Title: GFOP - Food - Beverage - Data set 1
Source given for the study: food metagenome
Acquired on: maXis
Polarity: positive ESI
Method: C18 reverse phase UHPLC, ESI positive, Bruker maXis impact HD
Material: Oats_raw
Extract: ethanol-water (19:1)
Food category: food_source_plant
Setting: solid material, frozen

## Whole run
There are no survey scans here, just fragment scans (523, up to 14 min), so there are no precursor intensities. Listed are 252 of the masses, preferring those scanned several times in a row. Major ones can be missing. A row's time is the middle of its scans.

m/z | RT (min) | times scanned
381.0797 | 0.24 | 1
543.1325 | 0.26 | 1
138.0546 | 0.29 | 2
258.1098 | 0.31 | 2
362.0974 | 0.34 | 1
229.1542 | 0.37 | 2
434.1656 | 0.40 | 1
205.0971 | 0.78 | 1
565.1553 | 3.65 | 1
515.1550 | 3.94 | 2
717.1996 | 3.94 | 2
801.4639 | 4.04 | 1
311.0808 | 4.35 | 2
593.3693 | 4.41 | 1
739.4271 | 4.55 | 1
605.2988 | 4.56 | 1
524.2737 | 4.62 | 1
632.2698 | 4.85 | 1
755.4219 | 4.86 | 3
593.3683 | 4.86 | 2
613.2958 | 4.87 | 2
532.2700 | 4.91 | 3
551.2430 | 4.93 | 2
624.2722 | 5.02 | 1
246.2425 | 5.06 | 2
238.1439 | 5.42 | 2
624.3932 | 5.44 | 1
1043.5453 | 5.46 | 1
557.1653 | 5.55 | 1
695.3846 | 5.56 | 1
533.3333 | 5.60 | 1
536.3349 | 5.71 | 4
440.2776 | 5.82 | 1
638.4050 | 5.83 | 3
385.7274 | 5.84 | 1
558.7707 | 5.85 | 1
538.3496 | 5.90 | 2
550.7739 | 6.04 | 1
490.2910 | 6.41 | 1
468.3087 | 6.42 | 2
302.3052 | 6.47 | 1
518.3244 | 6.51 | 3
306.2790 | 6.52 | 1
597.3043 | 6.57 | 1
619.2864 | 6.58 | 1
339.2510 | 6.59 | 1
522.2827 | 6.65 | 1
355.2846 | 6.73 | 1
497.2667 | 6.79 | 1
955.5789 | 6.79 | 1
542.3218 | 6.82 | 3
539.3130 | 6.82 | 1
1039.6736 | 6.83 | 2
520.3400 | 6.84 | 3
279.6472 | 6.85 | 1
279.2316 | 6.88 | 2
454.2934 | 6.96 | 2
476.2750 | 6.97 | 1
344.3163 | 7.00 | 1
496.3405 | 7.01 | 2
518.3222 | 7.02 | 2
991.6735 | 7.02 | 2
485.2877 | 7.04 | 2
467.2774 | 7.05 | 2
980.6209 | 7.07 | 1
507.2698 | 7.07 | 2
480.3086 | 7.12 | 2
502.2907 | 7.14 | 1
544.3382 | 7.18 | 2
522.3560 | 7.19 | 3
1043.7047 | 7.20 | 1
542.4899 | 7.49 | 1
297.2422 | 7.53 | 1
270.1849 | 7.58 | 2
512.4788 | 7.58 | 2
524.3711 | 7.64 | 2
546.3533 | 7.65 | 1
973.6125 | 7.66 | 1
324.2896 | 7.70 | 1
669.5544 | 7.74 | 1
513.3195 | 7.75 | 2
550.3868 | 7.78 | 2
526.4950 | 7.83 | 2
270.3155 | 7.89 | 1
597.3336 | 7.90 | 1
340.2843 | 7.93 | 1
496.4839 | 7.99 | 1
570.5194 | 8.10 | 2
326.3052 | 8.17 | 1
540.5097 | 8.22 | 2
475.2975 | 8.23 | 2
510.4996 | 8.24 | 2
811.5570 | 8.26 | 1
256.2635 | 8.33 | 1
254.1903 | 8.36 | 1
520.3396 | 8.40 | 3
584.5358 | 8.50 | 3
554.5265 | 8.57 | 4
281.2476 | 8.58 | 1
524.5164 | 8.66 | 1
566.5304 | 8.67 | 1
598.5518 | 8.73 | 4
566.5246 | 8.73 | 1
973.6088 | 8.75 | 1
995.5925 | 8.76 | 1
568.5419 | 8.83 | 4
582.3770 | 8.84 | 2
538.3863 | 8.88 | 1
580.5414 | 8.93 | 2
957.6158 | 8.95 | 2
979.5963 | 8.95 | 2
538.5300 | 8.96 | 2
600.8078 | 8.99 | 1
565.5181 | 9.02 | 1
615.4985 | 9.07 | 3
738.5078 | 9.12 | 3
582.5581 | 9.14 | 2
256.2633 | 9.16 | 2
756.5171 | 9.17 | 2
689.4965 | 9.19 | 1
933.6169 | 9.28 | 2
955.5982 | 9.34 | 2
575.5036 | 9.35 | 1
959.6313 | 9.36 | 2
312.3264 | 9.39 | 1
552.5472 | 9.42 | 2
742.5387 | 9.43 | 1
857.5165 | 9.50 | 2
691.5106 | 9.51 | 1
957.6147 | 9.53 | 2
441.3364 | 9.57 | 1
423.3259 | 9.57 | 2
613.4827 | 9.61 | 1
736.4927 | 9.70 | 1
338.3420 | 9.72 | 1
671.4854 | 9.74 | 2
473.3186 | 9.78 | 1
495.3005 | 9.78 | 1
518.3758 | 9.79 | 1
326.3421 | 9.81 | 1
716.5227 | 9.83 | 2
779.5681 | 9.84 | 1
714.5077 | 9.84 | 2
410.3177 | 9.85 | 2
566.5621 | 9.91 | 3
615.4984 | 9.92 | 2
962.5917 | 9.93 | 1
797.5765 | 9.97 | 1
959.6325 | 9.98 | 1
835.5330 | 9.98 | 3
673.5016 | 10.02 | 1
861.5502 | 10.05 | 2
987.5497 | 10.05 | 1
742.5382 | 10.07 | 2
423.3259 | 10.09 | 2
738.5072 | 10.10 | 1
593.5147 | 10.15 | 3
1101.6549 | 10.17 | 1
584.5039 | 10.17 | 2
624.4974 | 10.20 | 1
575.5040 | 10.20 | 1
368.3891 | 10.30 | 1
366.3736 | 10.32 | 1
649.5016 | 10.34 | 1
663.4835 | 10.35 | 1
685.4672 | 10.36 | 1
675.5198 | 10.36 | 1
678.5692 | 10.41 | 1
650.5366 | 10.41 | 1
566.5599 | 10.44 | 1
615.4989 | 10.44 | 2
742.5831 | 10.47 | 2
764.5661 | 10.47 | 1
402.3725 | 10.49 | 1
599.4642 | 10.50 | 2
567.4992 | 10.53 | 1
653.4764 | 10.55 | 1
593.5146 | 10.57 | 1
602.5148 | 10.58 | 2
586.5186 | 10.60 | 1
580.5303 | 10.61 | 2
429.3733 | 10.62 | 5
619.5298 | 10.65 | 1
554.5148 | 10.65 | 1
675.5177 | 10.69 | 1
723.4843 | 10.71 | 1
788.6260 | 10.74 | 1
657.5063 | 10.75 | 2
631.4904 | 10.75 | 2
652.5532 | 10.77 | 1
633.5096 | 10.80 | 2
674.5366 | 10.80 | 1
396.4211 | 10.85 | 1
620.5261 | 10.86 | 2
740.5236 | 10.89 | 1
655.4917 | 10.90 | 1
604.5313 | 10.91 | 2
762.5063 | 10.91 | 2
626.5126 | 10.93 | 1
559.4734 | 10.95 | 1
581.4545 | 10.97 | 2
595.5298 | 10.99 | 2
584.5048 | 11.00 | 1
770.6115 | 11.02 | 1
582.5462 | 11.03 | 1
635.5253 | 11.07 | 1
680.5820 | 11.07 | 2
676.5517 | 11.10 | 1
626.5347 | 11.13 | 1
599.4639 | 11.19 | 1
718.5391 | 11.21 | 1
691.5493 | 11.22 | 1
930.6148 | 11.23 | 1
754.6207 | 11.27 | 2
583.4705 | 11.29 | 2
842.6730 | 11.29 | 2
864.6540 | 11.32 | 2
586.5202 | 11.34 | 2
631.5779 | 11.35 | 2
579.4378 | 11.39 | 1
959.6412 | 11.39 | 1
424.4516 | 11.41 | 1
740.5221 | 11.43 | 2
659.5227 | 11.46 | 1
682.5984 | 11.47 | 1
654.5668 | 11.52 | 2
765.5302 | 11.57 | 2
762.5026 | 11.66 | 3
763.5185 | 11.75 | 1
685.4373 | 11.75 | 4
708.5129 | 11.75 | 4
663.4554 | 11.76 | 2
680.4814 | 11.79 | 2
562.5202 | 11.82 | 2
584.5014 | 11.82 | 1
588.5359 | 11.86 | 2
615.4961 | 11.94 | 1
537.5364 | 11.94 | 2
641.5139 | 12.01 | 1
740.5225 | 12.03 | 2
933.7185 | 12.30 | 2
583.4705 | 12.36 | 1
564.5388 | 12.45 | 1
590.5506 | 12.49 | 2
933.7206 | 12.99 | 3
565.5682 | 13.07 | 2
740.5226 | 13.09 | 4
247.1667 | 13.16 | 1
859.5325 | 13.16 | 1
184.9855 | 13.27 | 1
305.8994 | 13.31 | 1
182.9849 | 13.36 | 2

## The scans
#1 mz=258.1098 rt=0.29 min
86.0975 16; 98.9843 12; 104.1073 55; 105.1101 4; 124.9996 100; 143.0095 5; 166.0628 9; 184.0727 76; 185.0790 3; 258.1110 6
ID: [M+H]+ of Glycero-3-phosphocholine (C8H20NO6P); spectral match. C[N+](C)(C)CCOP(=O)([O-])OCC(O)CO.
Peak formulas, by exact mass:
  258.1110 = precursor
  184.0727 = C5H15NO4P+ phosphocholine head group
  166.0628 = C5H13NO3P+ (*P(=O)([O-])OCC[N+](C)(C)C)
  124.9996 = C2H6O4P+
  104.1073 = C5H14NO+ choline
  98.9843 = H4O4P+

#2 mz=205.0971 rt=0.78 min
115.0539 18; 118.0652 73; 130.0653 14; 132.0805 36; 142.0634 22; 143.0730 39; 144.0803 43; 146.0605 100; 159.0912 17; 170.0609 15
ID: [M+H]+ of Tryptophan (C11H12N2O2); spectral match. NC(Cc1c[nH]c2ccccc12)C(=O)O.
Peak formulas, by exact mass:
  170.0609 = C11H8NO+ (H2O + NH3 lost)
  159.0912 = C10H11N2+ tryptophan immonium
  146.0605 = C9H8NO+ (C2H5NO lost)
  144.0803 = C10H10N+ (CH3NO2 lost)
  143.0730 = C10H9N+•
  132.0805 = C9H10N+ (*Cc1c[nH]c2ccccc12)
  130.0653 = C9H8N+ indolylmethyl (quinolinium)
  118.0652 = C8H8N+ (*c1c[nH]c2ccccc12)
  115.0539 = C9H7+ (C2H6N2O2 lost)

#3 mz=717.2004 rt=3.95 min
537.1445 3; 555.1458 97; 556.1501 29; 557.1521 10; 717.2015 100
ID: [M+Na]+ of C32H38O17; a weak lead is helonioside A, COc1cc(C=CC(=O)OCC2OC(CO)(OC3OC(CO)C(O)C(O)C3O)C(OC(=O)C=Cc3ccc(O)c(OC)c3)C2O)ccc1O or something close to it. (p = 0.62).
Peak formulas, by exact mass:
  717.2015 = precursor
  555.1458 = C26H28NaO12+

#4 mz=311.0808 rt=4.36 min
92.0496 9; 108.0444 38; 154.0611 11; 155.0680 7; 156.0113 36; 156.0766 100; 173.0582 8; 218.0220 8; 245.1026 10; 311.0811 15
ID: Likely Sulfadimethoxine, COc1cc(NS(=O)(=O)c2ccc(N)cc2)nc(OC)n1 (C12H14N4O4S, [M+H]+). (p = 0.79).
Peak formulas, by exact mass:
  311.0811 = precursor
  245.1026 = C12H13N4O2+ (H2O2S lost)
  218.0220 = C6H8N3O4S+ (*S(=O)(=O)Nc1cc(OC)nc(OC)n1)
  156.0766 = C6H10N3O2+ (*Nc1cc(OC)nc(OC)n1)
  156.0113 = C6H6NO2S+ (*S(=O)(=O)c1ccc(N)cc1)
  154.0611 = C6H8N3O2+ (*Nc1cc(OC)nc(OC)n1)
  108.0444 = C6H6NO+
  92.0496 = C6H6N+ (*c1ccc(N)cc1)
Structure candidates for C12H14N4O4S [M+H]+, most likely first:
  Sulfadimethoxine, COc1cc(NS(=O)(=O)c2ccc(N)cc2)nc(OC)n1: 0.79
  sulphamoprine, COc1cc(OC)nc(NS(=O)(=O)c2ccc(N)cc2)n1: 0.09
  Sulfadoxine, COc1ncnc(NS(=O)(=O)c2ccc(N)cc2)c1OC: 0.05
  none of these: 0.07

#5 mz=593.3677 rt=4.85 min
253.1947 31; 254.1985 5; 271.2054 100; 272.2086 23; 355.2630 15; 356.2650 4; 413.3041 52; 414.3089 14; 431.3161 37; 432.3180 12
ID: [M+H]+ of C33H52O9; a weak lead is CC1C2C(CC3C4CC=C5CC(O)CCC5(C)C4CCC32C)OC12CCC(C)(COC1OC(CO)C(O)C(O)C1O)O2 or something close to it. (p = 0.50).
Peak formulas, by exact mass:
  431.3161 = C27H43O4+
  413.3041 = C27H41O3+
  355.2630 = C24H35O2+
  271.2054 = C19H27O+
  253.1947 = C19H25+

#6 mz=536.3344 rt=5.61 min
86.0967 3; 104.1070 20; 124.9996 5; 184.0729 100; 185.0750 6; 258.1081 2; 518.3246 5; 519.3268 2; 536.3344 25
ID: Tentatively the lipid LPC 18:2;O (C26H50NO8P, [M+H]+). (p = 0.94).
Peak formulas, by exact mass:
  536.3344 = precursor
  518.3246 = C26H49NO7P+ (H2O lost)
  184.0729 = C5H15NO4P+
  124.9996 = C2H6O4P+
  104.1070 = C5H14NO+

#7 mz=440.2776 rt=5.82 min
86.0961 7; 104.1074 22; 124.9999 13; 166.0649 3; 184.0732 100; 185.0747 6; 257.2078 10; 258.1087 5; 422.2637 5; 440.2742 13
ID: [M+H]+ of LPC 12:0, C20H42NO7P (rule-based lipid annotation).
Peak formulas, by exact mass:
  440.2742 = precursor
  184.0732 = C5H15NO4P+
  124.9999 = C2H6O4P+
  104.1074 = C5H14NO+
  86.0961 = C5H12N+

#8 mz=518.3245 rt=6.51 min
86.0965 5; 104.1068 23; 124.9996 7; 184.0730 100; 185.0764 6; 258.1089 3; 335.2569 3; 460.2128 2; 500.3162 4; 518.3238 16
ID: Fragments are those of a lysophosphatidylcholine. Mass fits LPC 18:3, C26H48NO7P, as [M+H]+.
Peak formulas, by exact mass:
  518.3238 = precursor
  184.0730 = C5H15NO4P+
  124.9996 = C2H6O4P+
  104.1068 = C5H14NO+
  86.0965 = C5H12N+

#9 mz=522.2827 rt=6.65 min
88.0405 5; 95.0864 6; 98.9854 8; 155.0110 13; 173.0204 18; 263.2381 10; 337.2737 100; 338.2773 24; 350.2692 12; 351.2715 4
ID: Likely the lipid LPS 18:2 (C24H44NO9P, [M+H]+). (p = 0.72).
Peak formulas, by exact mass:
  350.2692 = C21H36NO3+
  337.2737 = C21H37O3+
  173.0204 = C3H10O6P+
  155.0110 = C3H8O5P+
  95.0864 = C7H11+

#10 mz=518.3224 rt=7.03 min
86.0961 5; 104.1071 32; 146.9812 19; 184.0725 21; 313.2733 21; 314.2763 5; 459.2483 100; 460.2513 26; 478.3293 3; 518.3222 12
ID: [M+Na]+ of C24H50NO7P. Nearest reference: LPC 16:0; the fit is partial.
Peak formulas, by exact mass:
  518.3222 = precursor
  459.2483 = C21H41NaO7P+ (C3H9N lost)
  313.2733 = C19H37O3+
  146.9812 = C2H5NaO4P+
  104.1071 = C5H14NO+
  86.0961 = C5H12N+

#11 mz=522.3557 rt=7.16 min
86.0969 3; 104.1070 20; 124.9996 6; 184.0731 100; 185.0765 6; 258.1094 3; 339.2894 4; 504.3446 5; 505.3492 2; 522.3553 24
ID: Level 3: LPC 18:1 | C26H52NO7P | [M+H]+.
Peak formulas, by exact mass:
  522.3553 = precursor
  504.3446 = C26H51NO6P+ (H2O lost)
  184.0731 = C5H15NO4P+
  124.9996 = C2H6O4P+
  104.1070 = C5H14NO+

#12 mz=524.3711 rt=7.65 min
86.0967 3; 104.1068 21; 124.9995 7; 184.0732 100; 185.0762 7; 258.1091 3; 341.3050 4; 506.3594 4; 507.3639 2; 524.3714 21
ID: Fragments are those of a lysophosphatidylcholine. Mass fits LPC 18:0, C26H54NO7P, as [M+H]+.
Peak formulas, by exact mass:
  524.3714 = precursor
  506.3594 = C26H53NO6P+ (H2O lost)
  184.0732 = C5H15NO4P+
  124.9995 = C2H6O4P+
  104.1068 = C5H14NO+

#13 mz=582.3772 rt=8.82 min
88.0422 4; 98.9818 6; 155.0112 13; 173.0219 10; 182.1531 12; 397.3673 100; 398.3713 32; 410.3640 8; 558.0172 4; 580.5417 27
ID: Likely the lipid LPS 22:0 (C28H56NO9P, [M+H]+). This scan alone may not settle the call. (p = 0.86).
Peak formulas, by exact mass:
  410.3640 = C25H48NO3+
  397.3673 = C25H49O3+
  182.1531 = C11H20NO+
  155.0112 = C3H8O5P+

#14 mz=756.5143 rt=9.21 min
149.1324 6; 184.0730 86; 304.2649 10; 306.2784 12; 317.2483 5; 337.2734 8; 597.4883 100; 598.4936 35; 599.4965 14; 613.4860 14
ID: Tentatively the lipid PE 36:4;O (C41H74NO9P, [M+H]+). (p = 0.60).
Peak formulas, by exact mass:
  597.4883 = C39H65O4+
  337.2734 = C21H37O3+
  317.2483 = C21H33O2+
  306.2784 = C20H36NO+
  184.0730 = C5H15NO4P+
  149.1324 = C11H17+

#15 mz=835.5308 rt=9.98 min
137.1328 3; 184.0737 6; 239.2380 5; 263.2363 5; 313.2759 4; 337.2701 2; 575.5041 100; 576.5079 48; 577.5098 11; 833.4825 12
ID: Tentatively the lipid PI 34:2 (C43H79O13P, [M+H]+). (p = 0.64).
Peak formulas, by exact mass:
  575.5041 = C37H67O4+
  263.2363 = C18H31O+

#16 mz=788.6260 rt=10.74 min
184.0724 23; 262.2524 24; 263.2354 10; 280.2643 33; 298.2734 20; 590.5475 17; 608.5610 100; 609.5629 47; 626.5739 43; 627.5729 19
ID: Tentatively the lipid HexCer 38:1;O4 (C44H85NO10, [M+H]+). (p = 0.62).
Peak formulas, by exact mass:
  627.5729 = C42H75O3+
  608.5610 = C38H74NO4+
  298.2734 = C18H36NO2+
  280.2643 = C18H34NO+
  262.2524 = C18H32N+

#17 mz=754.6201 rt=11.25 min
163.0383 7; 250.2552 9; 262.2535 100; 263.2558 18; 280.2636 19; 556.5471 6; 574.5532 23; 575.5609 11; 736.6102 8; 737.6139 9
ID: Tentatively the lipid HexCer 38:2;O2 (C44H83NO8, [M+H]+). (p = 0.63).
Peak formulas, by exact mass:
  736.6102 = C44H82NO7+ (H2O lost)
  280.2636 = C18H34NO+
  262.2535 = C18H32N+
  163.0383 = C9H7O3+

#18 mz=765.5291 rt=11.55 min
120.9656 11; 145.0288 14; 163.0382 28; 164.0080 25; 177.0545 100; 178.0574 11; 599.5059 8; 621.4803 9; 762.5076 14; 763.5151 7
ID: [M+H]+ of C47H72O8; a weak lead is COc1cc(C=CC(=O)OCCCCCCCCCCCCCCCCCCCCCCCCCCCCOC(=O)C=Cc2ccc(O)c(O)c2)ccc1O or something close to it. (p = 0.52).
Peak formulas, by exact mass:
  177.0545 = C10H9O3+
  163.0382 = C9H7O3+
  145.0288 = C9H5O2+
Structure candidates for C47H72O8 [M+H]+, most likely first:
  COc1cc(C=CC(=O)OCCCCCCCCCCCCCCCCCCCCCCCCCCCCOC(=O)C=Cc2ccc(O)c(O)c2)ccc1O: 0.21
  COc1ccc(C=CC(=O)OCCCCCCCCCCCCCCCCCCCCCCCCCCCCOC(=O)C=Cc2ccc(O)c(O)c2)cc1O (in silico): 0.05
  none of these: 0.74

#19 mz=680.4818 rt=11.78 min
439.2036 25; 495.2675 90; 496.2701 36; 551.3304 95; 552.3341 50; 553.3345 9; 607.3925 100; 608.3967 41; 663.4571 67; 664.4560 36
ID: Likely Tris(2,4-di-tert-butylphenyl)phosphate, CC(C)(C)c1ccc(OP(=O)(Oc2ccc(C(C)(C)C)cc2C(C)(C)C)Oc2ccc(C(C)(C)C)cc2C(C)(C)C)c(C(C)(C)C)c1 (C42H63O4P, [M+NH4]+). (p = 0.80).
Peak formulas, by exact mass:
  607.3925 = C38H56O4P+ (C4H11N lost)
  552.3341 = C34H49O4P+•
  495.2675 = C30H40O4P+
  439.2036 = C26H32O4P+
Structure candidates for C42H63O4P [M+NH4]+, most likely first:
  Tris(2,4-di-tert-butylphenyl)phosphate, CC(C)(C)c1ccc(OP(=O)(Oc2ccc(C(C)(C)C)cc2C(C)(C)C)Oc2ccc(C(C)(C)C)cc2C(C)(C)C)c(C(C)(C)C)c1: 0.80
  none of these: 0.20

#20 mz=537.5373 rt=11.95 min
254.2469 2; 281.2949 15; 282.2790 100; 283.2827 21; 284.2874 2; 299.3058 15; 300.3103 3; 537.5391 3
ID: [M+H]+ of C34H68N2O2; a weak lead is N-[2-(hexadecanoylamino)ethyl]hexadecanamide, CCCCCCCCCCCCCCCC(=O)NCCNC(=O)CCCCCCCCCCCCCCC or something close to it. (p = 0.68).
Peak formulas, by exact mass:
  537.5391 = precursor
  299.3058 = C18H39N2O+
  282.2790 = C18H36NO+
  281.2949 = C18H37N2+

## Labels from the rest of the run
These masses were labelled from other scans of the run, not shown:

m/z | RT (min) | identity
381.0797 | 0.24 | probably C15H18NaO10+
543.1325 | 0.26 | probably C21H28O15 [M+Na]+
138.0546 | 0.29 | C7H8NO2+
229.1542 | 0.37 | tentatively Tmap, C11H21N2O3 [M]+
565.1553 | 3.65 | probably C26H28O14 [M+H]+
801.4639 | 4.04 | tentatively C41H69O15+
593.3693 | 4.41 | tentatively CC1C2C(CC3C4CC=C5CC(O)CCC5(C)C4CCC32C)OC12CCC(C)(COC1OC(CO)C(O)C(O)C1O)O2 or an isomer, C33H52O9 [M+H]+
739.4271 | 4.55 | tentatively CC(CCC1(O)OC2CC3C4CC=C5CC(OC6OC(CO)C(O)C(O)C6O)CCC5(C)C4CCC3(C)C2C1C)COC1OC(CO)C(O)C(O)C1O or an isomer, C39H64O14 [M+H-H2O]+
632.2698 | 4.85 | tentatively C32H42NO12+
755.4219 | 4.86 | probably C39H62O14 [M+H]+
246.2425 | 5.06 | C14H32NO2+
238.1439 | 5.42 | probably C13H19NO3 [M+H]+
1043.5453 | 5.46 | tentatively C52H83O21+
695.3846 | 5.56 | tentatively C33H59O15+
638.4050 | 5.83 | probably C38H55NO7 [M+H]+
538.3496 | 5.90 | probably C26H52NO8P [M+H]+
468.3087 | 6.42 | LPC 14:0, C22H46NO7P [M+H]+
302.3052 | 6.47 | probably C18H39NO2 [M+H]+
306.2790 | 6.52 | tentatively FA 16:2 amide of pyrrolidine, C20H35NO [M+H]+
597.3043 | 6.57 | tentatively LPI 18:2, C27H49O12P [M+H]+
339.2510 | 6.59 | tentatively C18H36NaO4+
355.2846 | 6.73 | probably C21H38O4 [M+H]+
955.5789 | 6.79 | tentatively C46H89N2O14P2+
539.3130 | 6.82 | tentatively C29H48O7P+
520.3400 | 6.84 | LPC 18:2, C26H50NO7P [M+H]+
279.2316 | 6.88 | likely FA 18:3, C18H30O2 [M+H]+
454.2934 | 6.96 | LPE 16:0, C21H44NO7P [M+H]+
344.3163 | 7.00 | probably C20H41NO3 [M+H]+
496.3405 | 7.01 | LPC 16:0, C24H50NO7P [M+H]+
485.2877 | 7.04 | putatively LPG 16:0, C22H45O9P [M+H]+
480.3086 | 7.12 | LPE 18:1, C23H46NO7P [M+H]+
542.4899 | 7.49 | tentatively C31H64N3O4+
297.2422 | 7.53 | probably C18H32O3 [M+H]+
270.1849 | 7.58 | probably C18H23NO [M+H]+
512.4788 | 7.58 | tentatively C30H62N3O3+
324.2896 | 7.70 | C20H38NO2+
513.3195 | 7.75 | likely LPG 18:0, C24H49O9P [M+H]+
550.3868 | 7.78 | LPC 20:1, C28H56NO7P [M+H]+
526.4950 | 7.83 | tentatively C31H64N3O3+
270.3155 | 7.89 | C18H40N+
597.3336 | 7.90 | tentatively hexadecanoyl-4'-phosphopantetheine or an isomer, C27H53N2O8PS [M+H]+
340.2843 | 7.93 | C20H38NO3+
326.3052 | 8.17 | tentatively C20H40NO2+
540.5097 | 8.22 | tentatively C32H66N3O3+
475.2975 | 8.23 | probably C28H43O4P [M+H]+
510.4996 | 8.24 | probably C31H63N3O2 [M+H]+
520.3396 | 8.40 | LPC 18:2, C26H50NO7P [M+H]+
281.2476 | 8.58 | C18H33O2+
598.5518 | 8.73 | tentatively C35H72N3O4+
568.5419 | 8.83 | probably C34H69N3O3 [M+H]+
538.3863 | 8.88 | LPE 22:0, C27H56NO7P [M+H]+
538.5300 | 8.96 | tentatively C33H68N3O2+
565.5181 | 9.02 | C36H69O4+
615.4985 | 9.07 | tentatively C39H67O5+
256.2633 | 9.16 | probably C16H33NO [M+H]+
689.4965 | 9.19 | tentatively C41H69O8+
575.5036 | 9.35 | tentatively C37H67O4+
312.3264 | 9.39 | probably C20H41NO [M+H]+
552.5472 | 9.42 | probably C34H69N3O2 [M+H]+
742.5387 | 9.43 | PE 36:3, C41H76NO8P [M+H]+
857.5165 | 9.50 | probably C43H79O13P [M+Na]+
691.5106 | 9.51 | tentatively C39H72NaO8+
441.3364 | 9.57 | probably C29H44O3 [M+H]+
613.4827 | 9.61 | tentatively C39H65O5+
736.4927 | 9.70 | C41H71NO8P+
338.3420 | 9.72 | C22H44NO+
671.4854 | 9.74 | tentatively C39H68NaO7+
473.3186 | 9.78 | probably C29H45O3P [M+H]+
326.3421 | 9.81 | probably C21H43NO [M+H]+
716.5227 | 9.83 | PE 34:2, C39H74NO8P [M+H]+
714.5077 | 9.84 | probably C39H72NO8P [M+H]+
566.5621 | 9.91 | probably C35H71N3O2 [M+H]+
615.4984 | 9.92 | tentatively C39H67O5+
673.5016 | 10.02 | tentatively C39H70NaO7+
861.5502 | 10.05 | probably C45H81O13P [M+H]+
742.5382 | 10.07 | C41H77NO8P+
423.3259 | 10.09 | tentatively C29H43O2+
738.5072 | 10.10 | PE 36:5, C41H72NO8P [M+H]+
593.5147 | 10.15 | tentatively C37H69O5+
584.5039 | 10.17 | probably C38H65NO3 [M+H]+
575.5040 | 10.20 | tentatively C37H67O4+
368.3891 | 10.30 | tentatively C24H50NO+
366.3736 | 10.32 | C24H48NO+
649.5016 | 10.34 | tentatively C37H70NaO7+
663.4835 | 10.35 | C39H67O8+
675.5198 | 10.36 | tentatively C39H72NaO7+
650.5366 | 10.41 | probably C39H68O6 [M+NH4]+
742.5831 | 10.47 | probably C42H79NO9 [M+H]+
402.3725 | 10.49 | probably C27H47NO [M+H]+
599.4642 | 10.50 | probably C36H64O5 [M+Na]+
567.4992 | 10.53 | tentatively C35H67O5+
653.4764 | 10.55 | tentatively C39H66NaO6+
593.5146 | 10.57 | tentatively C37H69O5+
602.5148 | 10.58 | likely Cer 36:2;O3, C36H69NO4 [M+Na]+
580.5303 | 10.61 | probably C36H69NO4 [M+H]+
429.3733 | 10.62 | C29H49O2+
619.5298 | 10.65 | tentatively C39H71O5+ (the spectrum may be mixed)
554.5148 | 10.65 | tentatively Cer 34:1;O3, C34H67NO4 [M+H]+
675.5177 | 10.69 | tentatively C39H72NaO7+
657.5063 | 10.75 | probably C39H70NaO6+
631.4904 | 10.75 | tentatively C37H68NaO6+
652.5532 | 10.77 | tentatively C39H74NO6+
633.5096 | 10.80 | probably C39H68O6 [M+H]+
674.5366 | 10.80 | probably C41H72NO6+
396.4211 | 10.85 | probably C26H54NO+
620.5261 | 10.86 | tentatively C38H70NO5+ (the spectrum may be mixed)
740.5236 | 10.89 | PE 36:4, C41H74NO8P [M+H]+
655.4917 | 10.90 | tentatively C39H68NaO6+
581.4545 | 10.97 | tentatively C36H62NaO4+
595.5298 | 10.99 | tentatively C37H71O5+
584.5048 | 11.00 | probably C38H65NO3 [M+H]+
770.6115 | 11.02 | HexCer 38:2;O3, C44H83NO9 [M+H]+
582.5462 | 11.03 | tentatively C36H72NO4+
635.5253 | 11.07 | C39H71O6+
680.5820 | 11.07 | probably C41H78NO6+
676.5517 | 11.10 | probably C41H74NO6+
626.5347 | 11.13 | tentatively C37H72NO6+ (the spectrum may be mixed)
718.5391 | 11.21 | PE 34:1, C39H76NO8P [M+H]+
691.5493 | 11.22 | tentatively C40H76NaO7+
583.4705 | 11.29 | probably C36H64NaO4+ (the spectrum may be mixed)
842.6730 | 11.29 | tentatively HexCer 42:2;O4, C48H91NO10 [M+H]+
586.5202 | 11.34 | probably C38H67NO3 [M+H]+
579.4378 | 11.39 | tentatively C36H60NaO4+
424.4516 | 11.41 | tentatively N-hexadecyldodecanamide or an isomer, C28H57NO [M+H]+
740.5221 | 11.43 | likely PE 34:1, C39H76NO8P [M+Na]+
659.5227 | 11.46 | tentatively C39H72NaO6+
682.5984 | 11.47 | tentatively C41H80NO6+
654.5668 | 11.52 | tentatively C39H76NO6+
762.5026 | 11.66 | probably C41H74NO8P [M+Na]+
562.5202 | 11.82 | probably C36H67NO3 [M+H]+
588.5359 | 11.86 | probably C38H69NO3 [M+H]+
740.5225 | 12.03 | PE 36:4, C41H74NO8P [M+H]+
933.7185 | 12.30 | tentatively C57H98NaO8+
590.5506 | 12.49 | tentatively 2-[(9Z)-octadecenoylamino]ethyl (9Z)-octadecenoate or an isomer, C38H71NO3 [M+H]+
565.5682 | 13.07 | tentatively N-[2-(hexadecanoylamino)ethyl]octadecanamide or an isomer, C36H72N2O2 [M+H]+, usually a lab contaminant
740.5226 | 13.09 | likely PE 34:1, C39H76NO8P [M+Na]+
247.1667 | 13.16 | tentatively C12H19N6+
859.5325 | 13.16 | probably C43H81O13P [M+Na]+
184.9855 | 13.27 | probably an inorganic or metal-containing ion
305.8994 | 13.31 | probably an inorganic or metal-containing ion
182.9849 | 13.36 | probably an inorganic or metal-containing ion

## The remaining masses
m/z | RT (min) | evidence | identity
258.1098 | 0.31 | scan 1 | putatively Glycero-3-phosphocholine, C8H20NO6P [M+H]+
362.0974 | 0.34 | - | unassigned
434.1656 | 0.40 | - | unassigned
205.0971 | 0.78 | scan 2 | putatively Tryptophan, C11H12N2O2 [M+H]+
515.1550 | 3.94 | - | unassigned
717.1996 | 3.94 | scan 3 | tentatively helonioside A or an isomer, C32H38O17 [M+Na]+
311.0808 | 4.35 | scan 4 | likely Sulfadimethoxine, C12H14N4O4S [M+H]+, often an added standard
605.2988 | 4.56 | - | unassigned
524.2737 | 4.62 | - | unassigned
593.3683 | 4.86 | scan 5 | tentatively CC1C2C(CC3C4CC=C5CC(O)CCC5(C)C4CCC32C)OC12CCC(C)(COC1OC(CO)C(O)C(O)C1O)O2 or an isomer, C33H52O9 [M+H]+
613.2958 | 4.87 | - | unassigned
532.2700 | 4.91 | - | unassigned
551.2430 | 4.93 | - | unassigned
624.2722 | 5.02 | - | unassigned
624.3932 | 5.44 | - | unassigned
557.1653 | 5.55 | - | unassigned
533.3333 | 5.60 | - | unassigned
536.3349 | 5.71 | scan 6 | tentatively LPC 18:2;O, C26H50NO8P [M+H]+
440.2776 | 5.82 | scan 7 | LPC 12:0, C20H42NO7P [M+H]+
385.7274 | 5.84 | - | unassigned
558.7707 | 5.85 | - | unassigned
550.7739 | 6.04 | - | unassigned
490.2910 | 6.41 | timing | probably [M+Na]+ of the molecule that gives 468.3087 (LPC 14:0)
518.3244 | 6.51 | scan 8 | LPC 18:3, C26H48NO7P [M+H]+
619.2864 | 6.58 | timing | probably [M+Na]+ of the molecule that gives 597.3043 (tentatively LPI 18:2)
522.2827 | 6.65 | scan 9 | likely LPS 18:2, C24H44NO9P [M+H]+
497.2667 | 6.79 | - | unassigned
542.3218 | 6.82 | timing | probably [M+Na]+ of the molecule that gives 520.3400 (LPC 18:2)
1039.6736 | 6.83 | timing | probably [2M+H]+ of the molecule that gives 520.3400 (LPC 18:2)
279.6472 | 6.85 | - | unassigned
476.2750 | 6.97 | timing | probably [M+Na]+ of the molecule that gives 454.2934 (LPE 16:0)
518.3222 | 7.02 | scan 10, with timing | probably [M+Na]+ of the molecule that gives 496.3405 (LPC 16:0)
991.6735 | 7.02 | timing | probably [2M+H]+ of the molecule that gives 496.3405 (LPC 16:0)
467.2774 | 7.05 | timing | probably [M+H-H2O]+ of the molecule that gives 485.2877 (putatively LPG 16:0)
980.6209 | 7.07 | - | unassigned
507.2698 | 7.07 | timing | probably [M+Na]+ of the molecule that gives 485.2877 (putatively LPG 16:0)
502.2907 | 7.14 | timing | probably [M+Na]+ of the molecule that gives 480.3086 (LPE 18:1)
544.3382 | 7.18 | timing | probably [M+Na]+ of the molecule that gives 522.3560 (LPC 18:1)
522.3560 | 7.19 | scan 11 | LPC 18:1, C26H52NO7P [M+H]+
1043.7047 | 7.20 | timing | probably [2M+H]+ of the molecule that gives 522.3560 (LPC 18:1)
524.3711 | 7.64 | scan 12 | LPC 18:0, C26H54NO7P [M+H]+
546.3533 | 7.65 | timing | probably [M+Na]+ of the molecule that gives 524.3711 (LPC 18:0)
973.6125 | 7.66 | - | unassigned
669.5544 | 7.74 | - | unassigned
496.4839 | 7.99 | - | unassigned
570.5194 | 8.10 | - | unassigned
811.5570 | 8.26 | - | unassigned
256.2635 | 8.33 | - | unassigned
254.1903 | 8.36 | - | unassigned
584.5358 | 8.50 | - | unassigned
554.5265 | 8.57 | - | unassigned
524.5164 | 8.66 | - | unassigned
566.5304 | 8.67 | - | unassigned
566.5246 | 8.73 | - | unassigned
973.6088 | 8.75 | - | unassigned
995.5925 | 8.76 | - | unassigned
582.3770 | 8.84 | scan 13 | likely LPS 22:0, C28H56NO9P [M+H]+
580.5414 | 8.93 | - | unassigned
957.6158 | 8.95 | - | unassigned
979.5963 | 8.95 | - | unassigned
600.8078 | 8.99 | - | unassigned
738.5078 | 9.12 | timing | probably [M+H-H2O]+ of the molecule that gives 756.5171 (tentatively PE 36:4;O)
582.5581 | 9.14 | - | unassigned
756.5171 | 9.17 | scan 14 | tentatively PE 36:4;O, C41H74NO9P [M+H]+
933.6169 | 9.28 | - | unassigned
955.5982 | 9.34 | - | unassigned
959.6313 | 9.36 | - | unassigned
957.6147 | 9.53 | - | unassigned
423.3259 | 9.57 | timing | probably [M+H-H2O]+ of the molecule that gives 441.3364 (C29H44O3)
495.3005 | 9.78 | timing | probably [M+Na]+ of the molecule that gives 473.3186 (C29H45O3P)
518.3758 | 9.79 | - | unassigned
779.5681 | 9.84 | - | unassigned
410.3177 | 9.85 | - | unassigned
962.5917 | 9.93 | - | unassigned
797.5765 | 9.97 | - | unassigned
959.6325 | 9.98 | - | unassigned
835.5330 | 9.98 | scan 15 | tentatively PI 34:2, C43H79O13P [M+H]+
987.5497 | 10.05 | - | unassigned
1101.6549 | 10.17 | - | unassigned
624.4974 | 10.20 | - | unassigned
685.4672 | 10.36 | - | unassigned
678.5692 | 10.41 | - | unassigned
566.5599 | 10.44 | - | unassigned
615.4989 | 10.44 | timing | probably [M+H-H2O]+ of the molecule that gives 650.5366 (C39H68O6)
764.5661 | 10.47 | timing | probably [M+Na]+ of the molecule that gives 742.5831 (C42H79NO9)
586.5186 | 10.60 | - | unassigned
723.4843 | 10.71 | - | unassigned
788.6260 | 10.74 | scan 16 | tentatively HexCer 38:1;O4, C44H85NO10 [M+H]+
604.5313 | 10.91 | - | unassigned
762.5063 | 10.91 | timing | probably [M+Na]+ of the molecule that gives 740.5236 (PE 36:4)
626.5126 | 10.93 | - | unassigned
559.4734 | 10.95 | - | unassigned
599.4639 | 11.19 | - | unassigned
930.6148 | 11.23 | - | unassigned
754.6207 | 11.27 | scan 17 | tentatively HexCer 38:2;O2, C44H83NO8 [M+H]+
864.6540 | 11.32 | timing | probably [M+Na]+ of the molecule that gives 842.6730 (tentatively HexCer 42:2;O4)
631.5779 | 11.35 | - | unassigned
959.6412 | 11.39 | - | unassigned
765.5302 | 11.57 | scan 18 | tentatively COc1cc(C=CC(=O)OCCCCCCCCCCCCCCCCCCCCCCCCCCCCOC(=O)C=Cc2ccc(O)c(O)c2)ccc1O or an isomer, C47H72O8 [M+H]+
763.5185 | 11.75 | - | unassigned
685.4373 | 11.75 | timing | probably [M+Na]+ of the molecule that gives 680.4814 (likely Tris(2,4-di-tert-butylphenyl)phosphate), usually a lab contaminant
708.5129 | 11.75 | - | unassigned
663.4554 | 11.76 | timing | probably [M+H]+ of the molecule that gives 680.4814 (likely Tris(2,4-di-tert-butylphenyl)phosphate), usually a lab contaminant
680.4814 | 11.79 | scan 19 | likely Tris(2,4-di-tert-butylphenyl)phosphate, C42H63O4P [M+NH4]+, usually a lab contaminant
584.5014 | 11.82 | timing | probably [M+Na]+ of the molecule that gives 562.5202 (C36H67NO3)
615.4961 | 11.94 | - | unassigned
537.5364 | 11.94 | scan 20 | tentatively N-[2-(hexadecanoylamino)ethyl]hexadecanamide or an isomer, C34H68N2O2 [M+H]+, usually a lab contaminant
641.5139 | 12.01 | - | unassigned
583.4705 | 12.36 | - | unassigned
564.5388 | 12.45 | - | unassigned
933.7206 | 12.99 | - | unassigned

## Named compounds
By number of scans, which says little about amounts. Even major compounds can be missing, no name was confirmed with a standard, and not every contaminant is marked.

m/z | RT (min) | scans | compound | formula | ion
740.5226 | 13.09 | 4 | likely PE 34:1 | C39H76NO8P | [M+Na]+
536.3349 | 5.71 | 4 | tentatively LPC 18:2;O | C26H50NO8P | [M+H]+
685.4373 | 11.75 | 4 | likely Tris(2,4-di-tert-butylphenyl)phosphate, usually a lab contaminant | C42H63O4P | probably [M+Na]+
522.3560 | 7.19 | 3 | LPC 18:1 | C26H52NO7P | [M+H]+
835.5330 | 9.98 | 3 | tentatively PI 34:2 | C43H79O13P | [M+H]+
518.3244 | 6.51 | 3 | LPC 18:3 | C26H48NO7P | [M+H]+
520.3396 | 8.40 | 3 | LPC 18:2 | C26H50NO7P | [M+H]+
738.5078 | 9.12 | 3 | tentatively PE 36:4;O | C41H74NO9P | probably [M+H-H2O]+
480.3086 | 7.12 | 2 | LPE 18:1 | C23H46NO7P | [M+H]+
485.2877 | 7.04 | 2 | putatively LPG 16:0 | C22H45O9P | [M+H]+
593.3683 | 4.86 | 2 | tentatively CC1C2C(CC3C4CC=C5CC(O)CCC5(C)C4CCC32C)OC12CCC(C)(COC1OC(CO)C(O)C(O)C1O)O2 or an isomer | C33H52O9 | [M+H]+
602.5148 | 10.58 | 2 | likely Cer 36:2;O3 | C36H69NO4 | [M+Na]+
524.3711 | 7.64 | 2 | LPC 18:0 | C26H54NO7P | [M+H]+
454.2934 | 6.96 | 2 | LPE 16:0 | C21H44NO7P | [M+H]+
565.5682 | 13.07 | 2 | tentatively N-[2-(hexadecanoylamino)ethyl]octadecanamide or an isomer, usually a lab contaminant | C36H72N2O2 | [M+H]+
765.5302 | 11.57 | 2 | tentatively COc1cc(C=CC(=O)OCCCCCCCCCCCCCCCCCCCCCCCCCCCCOC(=O)C=Cc2ccc(O)c(O)c2)ccc1O or an isomer | C47H72O8 | [M+H]+
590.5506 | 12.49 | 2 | tentatively 2-[(9Z)-octadecenoylamino]ethyl (9Z)-octadecenoate or an isomer | C38H71NO3 | [M+H]+
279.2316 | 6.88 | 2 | likely FA 18:3 | C18H30O2 | [M+H]+
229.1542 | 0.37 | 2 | tentatively Tmap | C11H21N2O3 | [M]+
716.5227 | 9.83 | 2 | PE 34:2 | C39H74NO8P | [M+H]+
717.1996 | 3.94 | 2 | tentatively helonioside A or an isomer | C32H38O17 | [M+Na]+
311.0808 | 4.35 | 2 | likely Sulfadimethoxine, often an added standard | C12H14N4O4S | [M+H]+
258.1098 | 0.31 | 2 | putatively Glycero-3-phosphocholine | C8H20NO6P | [M+H]+
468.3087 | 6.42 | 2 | LPC 14:0 | C22H46NO7P | [M+H]+
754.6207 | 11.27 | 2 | tentatively HexCer 38:2;O2 | C44H83NO8 | [M+H]+
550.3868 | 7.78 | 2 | LPC 20:1 | C28H56NO7P | [M+H]+
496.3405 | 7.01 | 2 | LPC 16:0 | C24H50NO7P | [M+H]+
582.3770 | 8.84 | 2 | likely LPS 22:0 | C28H56NO9P | [M+H]+
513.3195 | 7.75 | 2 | likely LPG 18:0 | C24H49O9P | [M+H]+
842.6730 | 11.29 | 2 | tentatively HexCer 42:2;O4 | C48H91NO10 | [M+H]+
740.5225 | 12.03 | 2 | PE 36:4 | C41H74NO8P | [M+H]+
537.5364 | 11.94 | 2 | tentatively N-[2-(hexadecanoylamino)ethyl]hexadecanamide or an isomer, usually a lab contaminant | C34H68N2O2 | [M+H]+
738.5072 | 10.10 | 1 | PE 36:5 | C41H72NO8P | [M+H]+
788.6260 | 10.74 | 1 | tentatively HexCer 38:1;O4 | C44H85NO10 | [M+H]+
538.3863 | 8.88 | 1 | LPE 22:0 | C27H56NO7P | [M+H]+
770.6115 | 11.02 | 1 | HexCer 38:2;O3 | C44H83NO9 | [M+H]+
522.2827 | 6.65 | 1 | likely LPS 18:2 | C24H44NO9P | [M+H]+
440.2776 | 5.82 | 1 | LPC 12:0 | C20H42NO7P | [M+H]+
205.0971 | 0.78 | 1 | putatively Tryptophan | C11H12N2O2 | [M+H]+
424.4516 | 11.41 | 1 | tentatively N-hexadecyldodecanamide or an isomer | C28H57NO | [M+H]+
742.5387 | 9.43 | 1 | PE 36:3 | C41H76NO8P | [M+H]+
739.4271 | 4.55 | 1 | tentatively CC(CCC1(O)OC2CC3C4CC=C5CC(OC6OC(CO)C(O)C(O)C6O)CCC5(C)C4CCC3(C)C2C1C)COC1OC(CO)C(O)C(O)C1O or an isomer | C39H64O14 | [M+H-H2O]+
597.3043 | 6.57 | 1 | tentatively LPI 18:2 | C27H49O12P | [M+H]+
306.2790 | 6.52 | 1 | tentatively FA 16:2 amide of pyrrolidine | C20H35NO | [M+H]+
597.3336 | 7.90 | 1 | tentatively hexadecanoyl-4'-phosphopantetheine or an isomer | C27H53N2O8PS | [M+H]+
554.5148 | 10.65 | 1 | tentatively Cer 34:1;O3 | C34H67NO4 | [M+H]+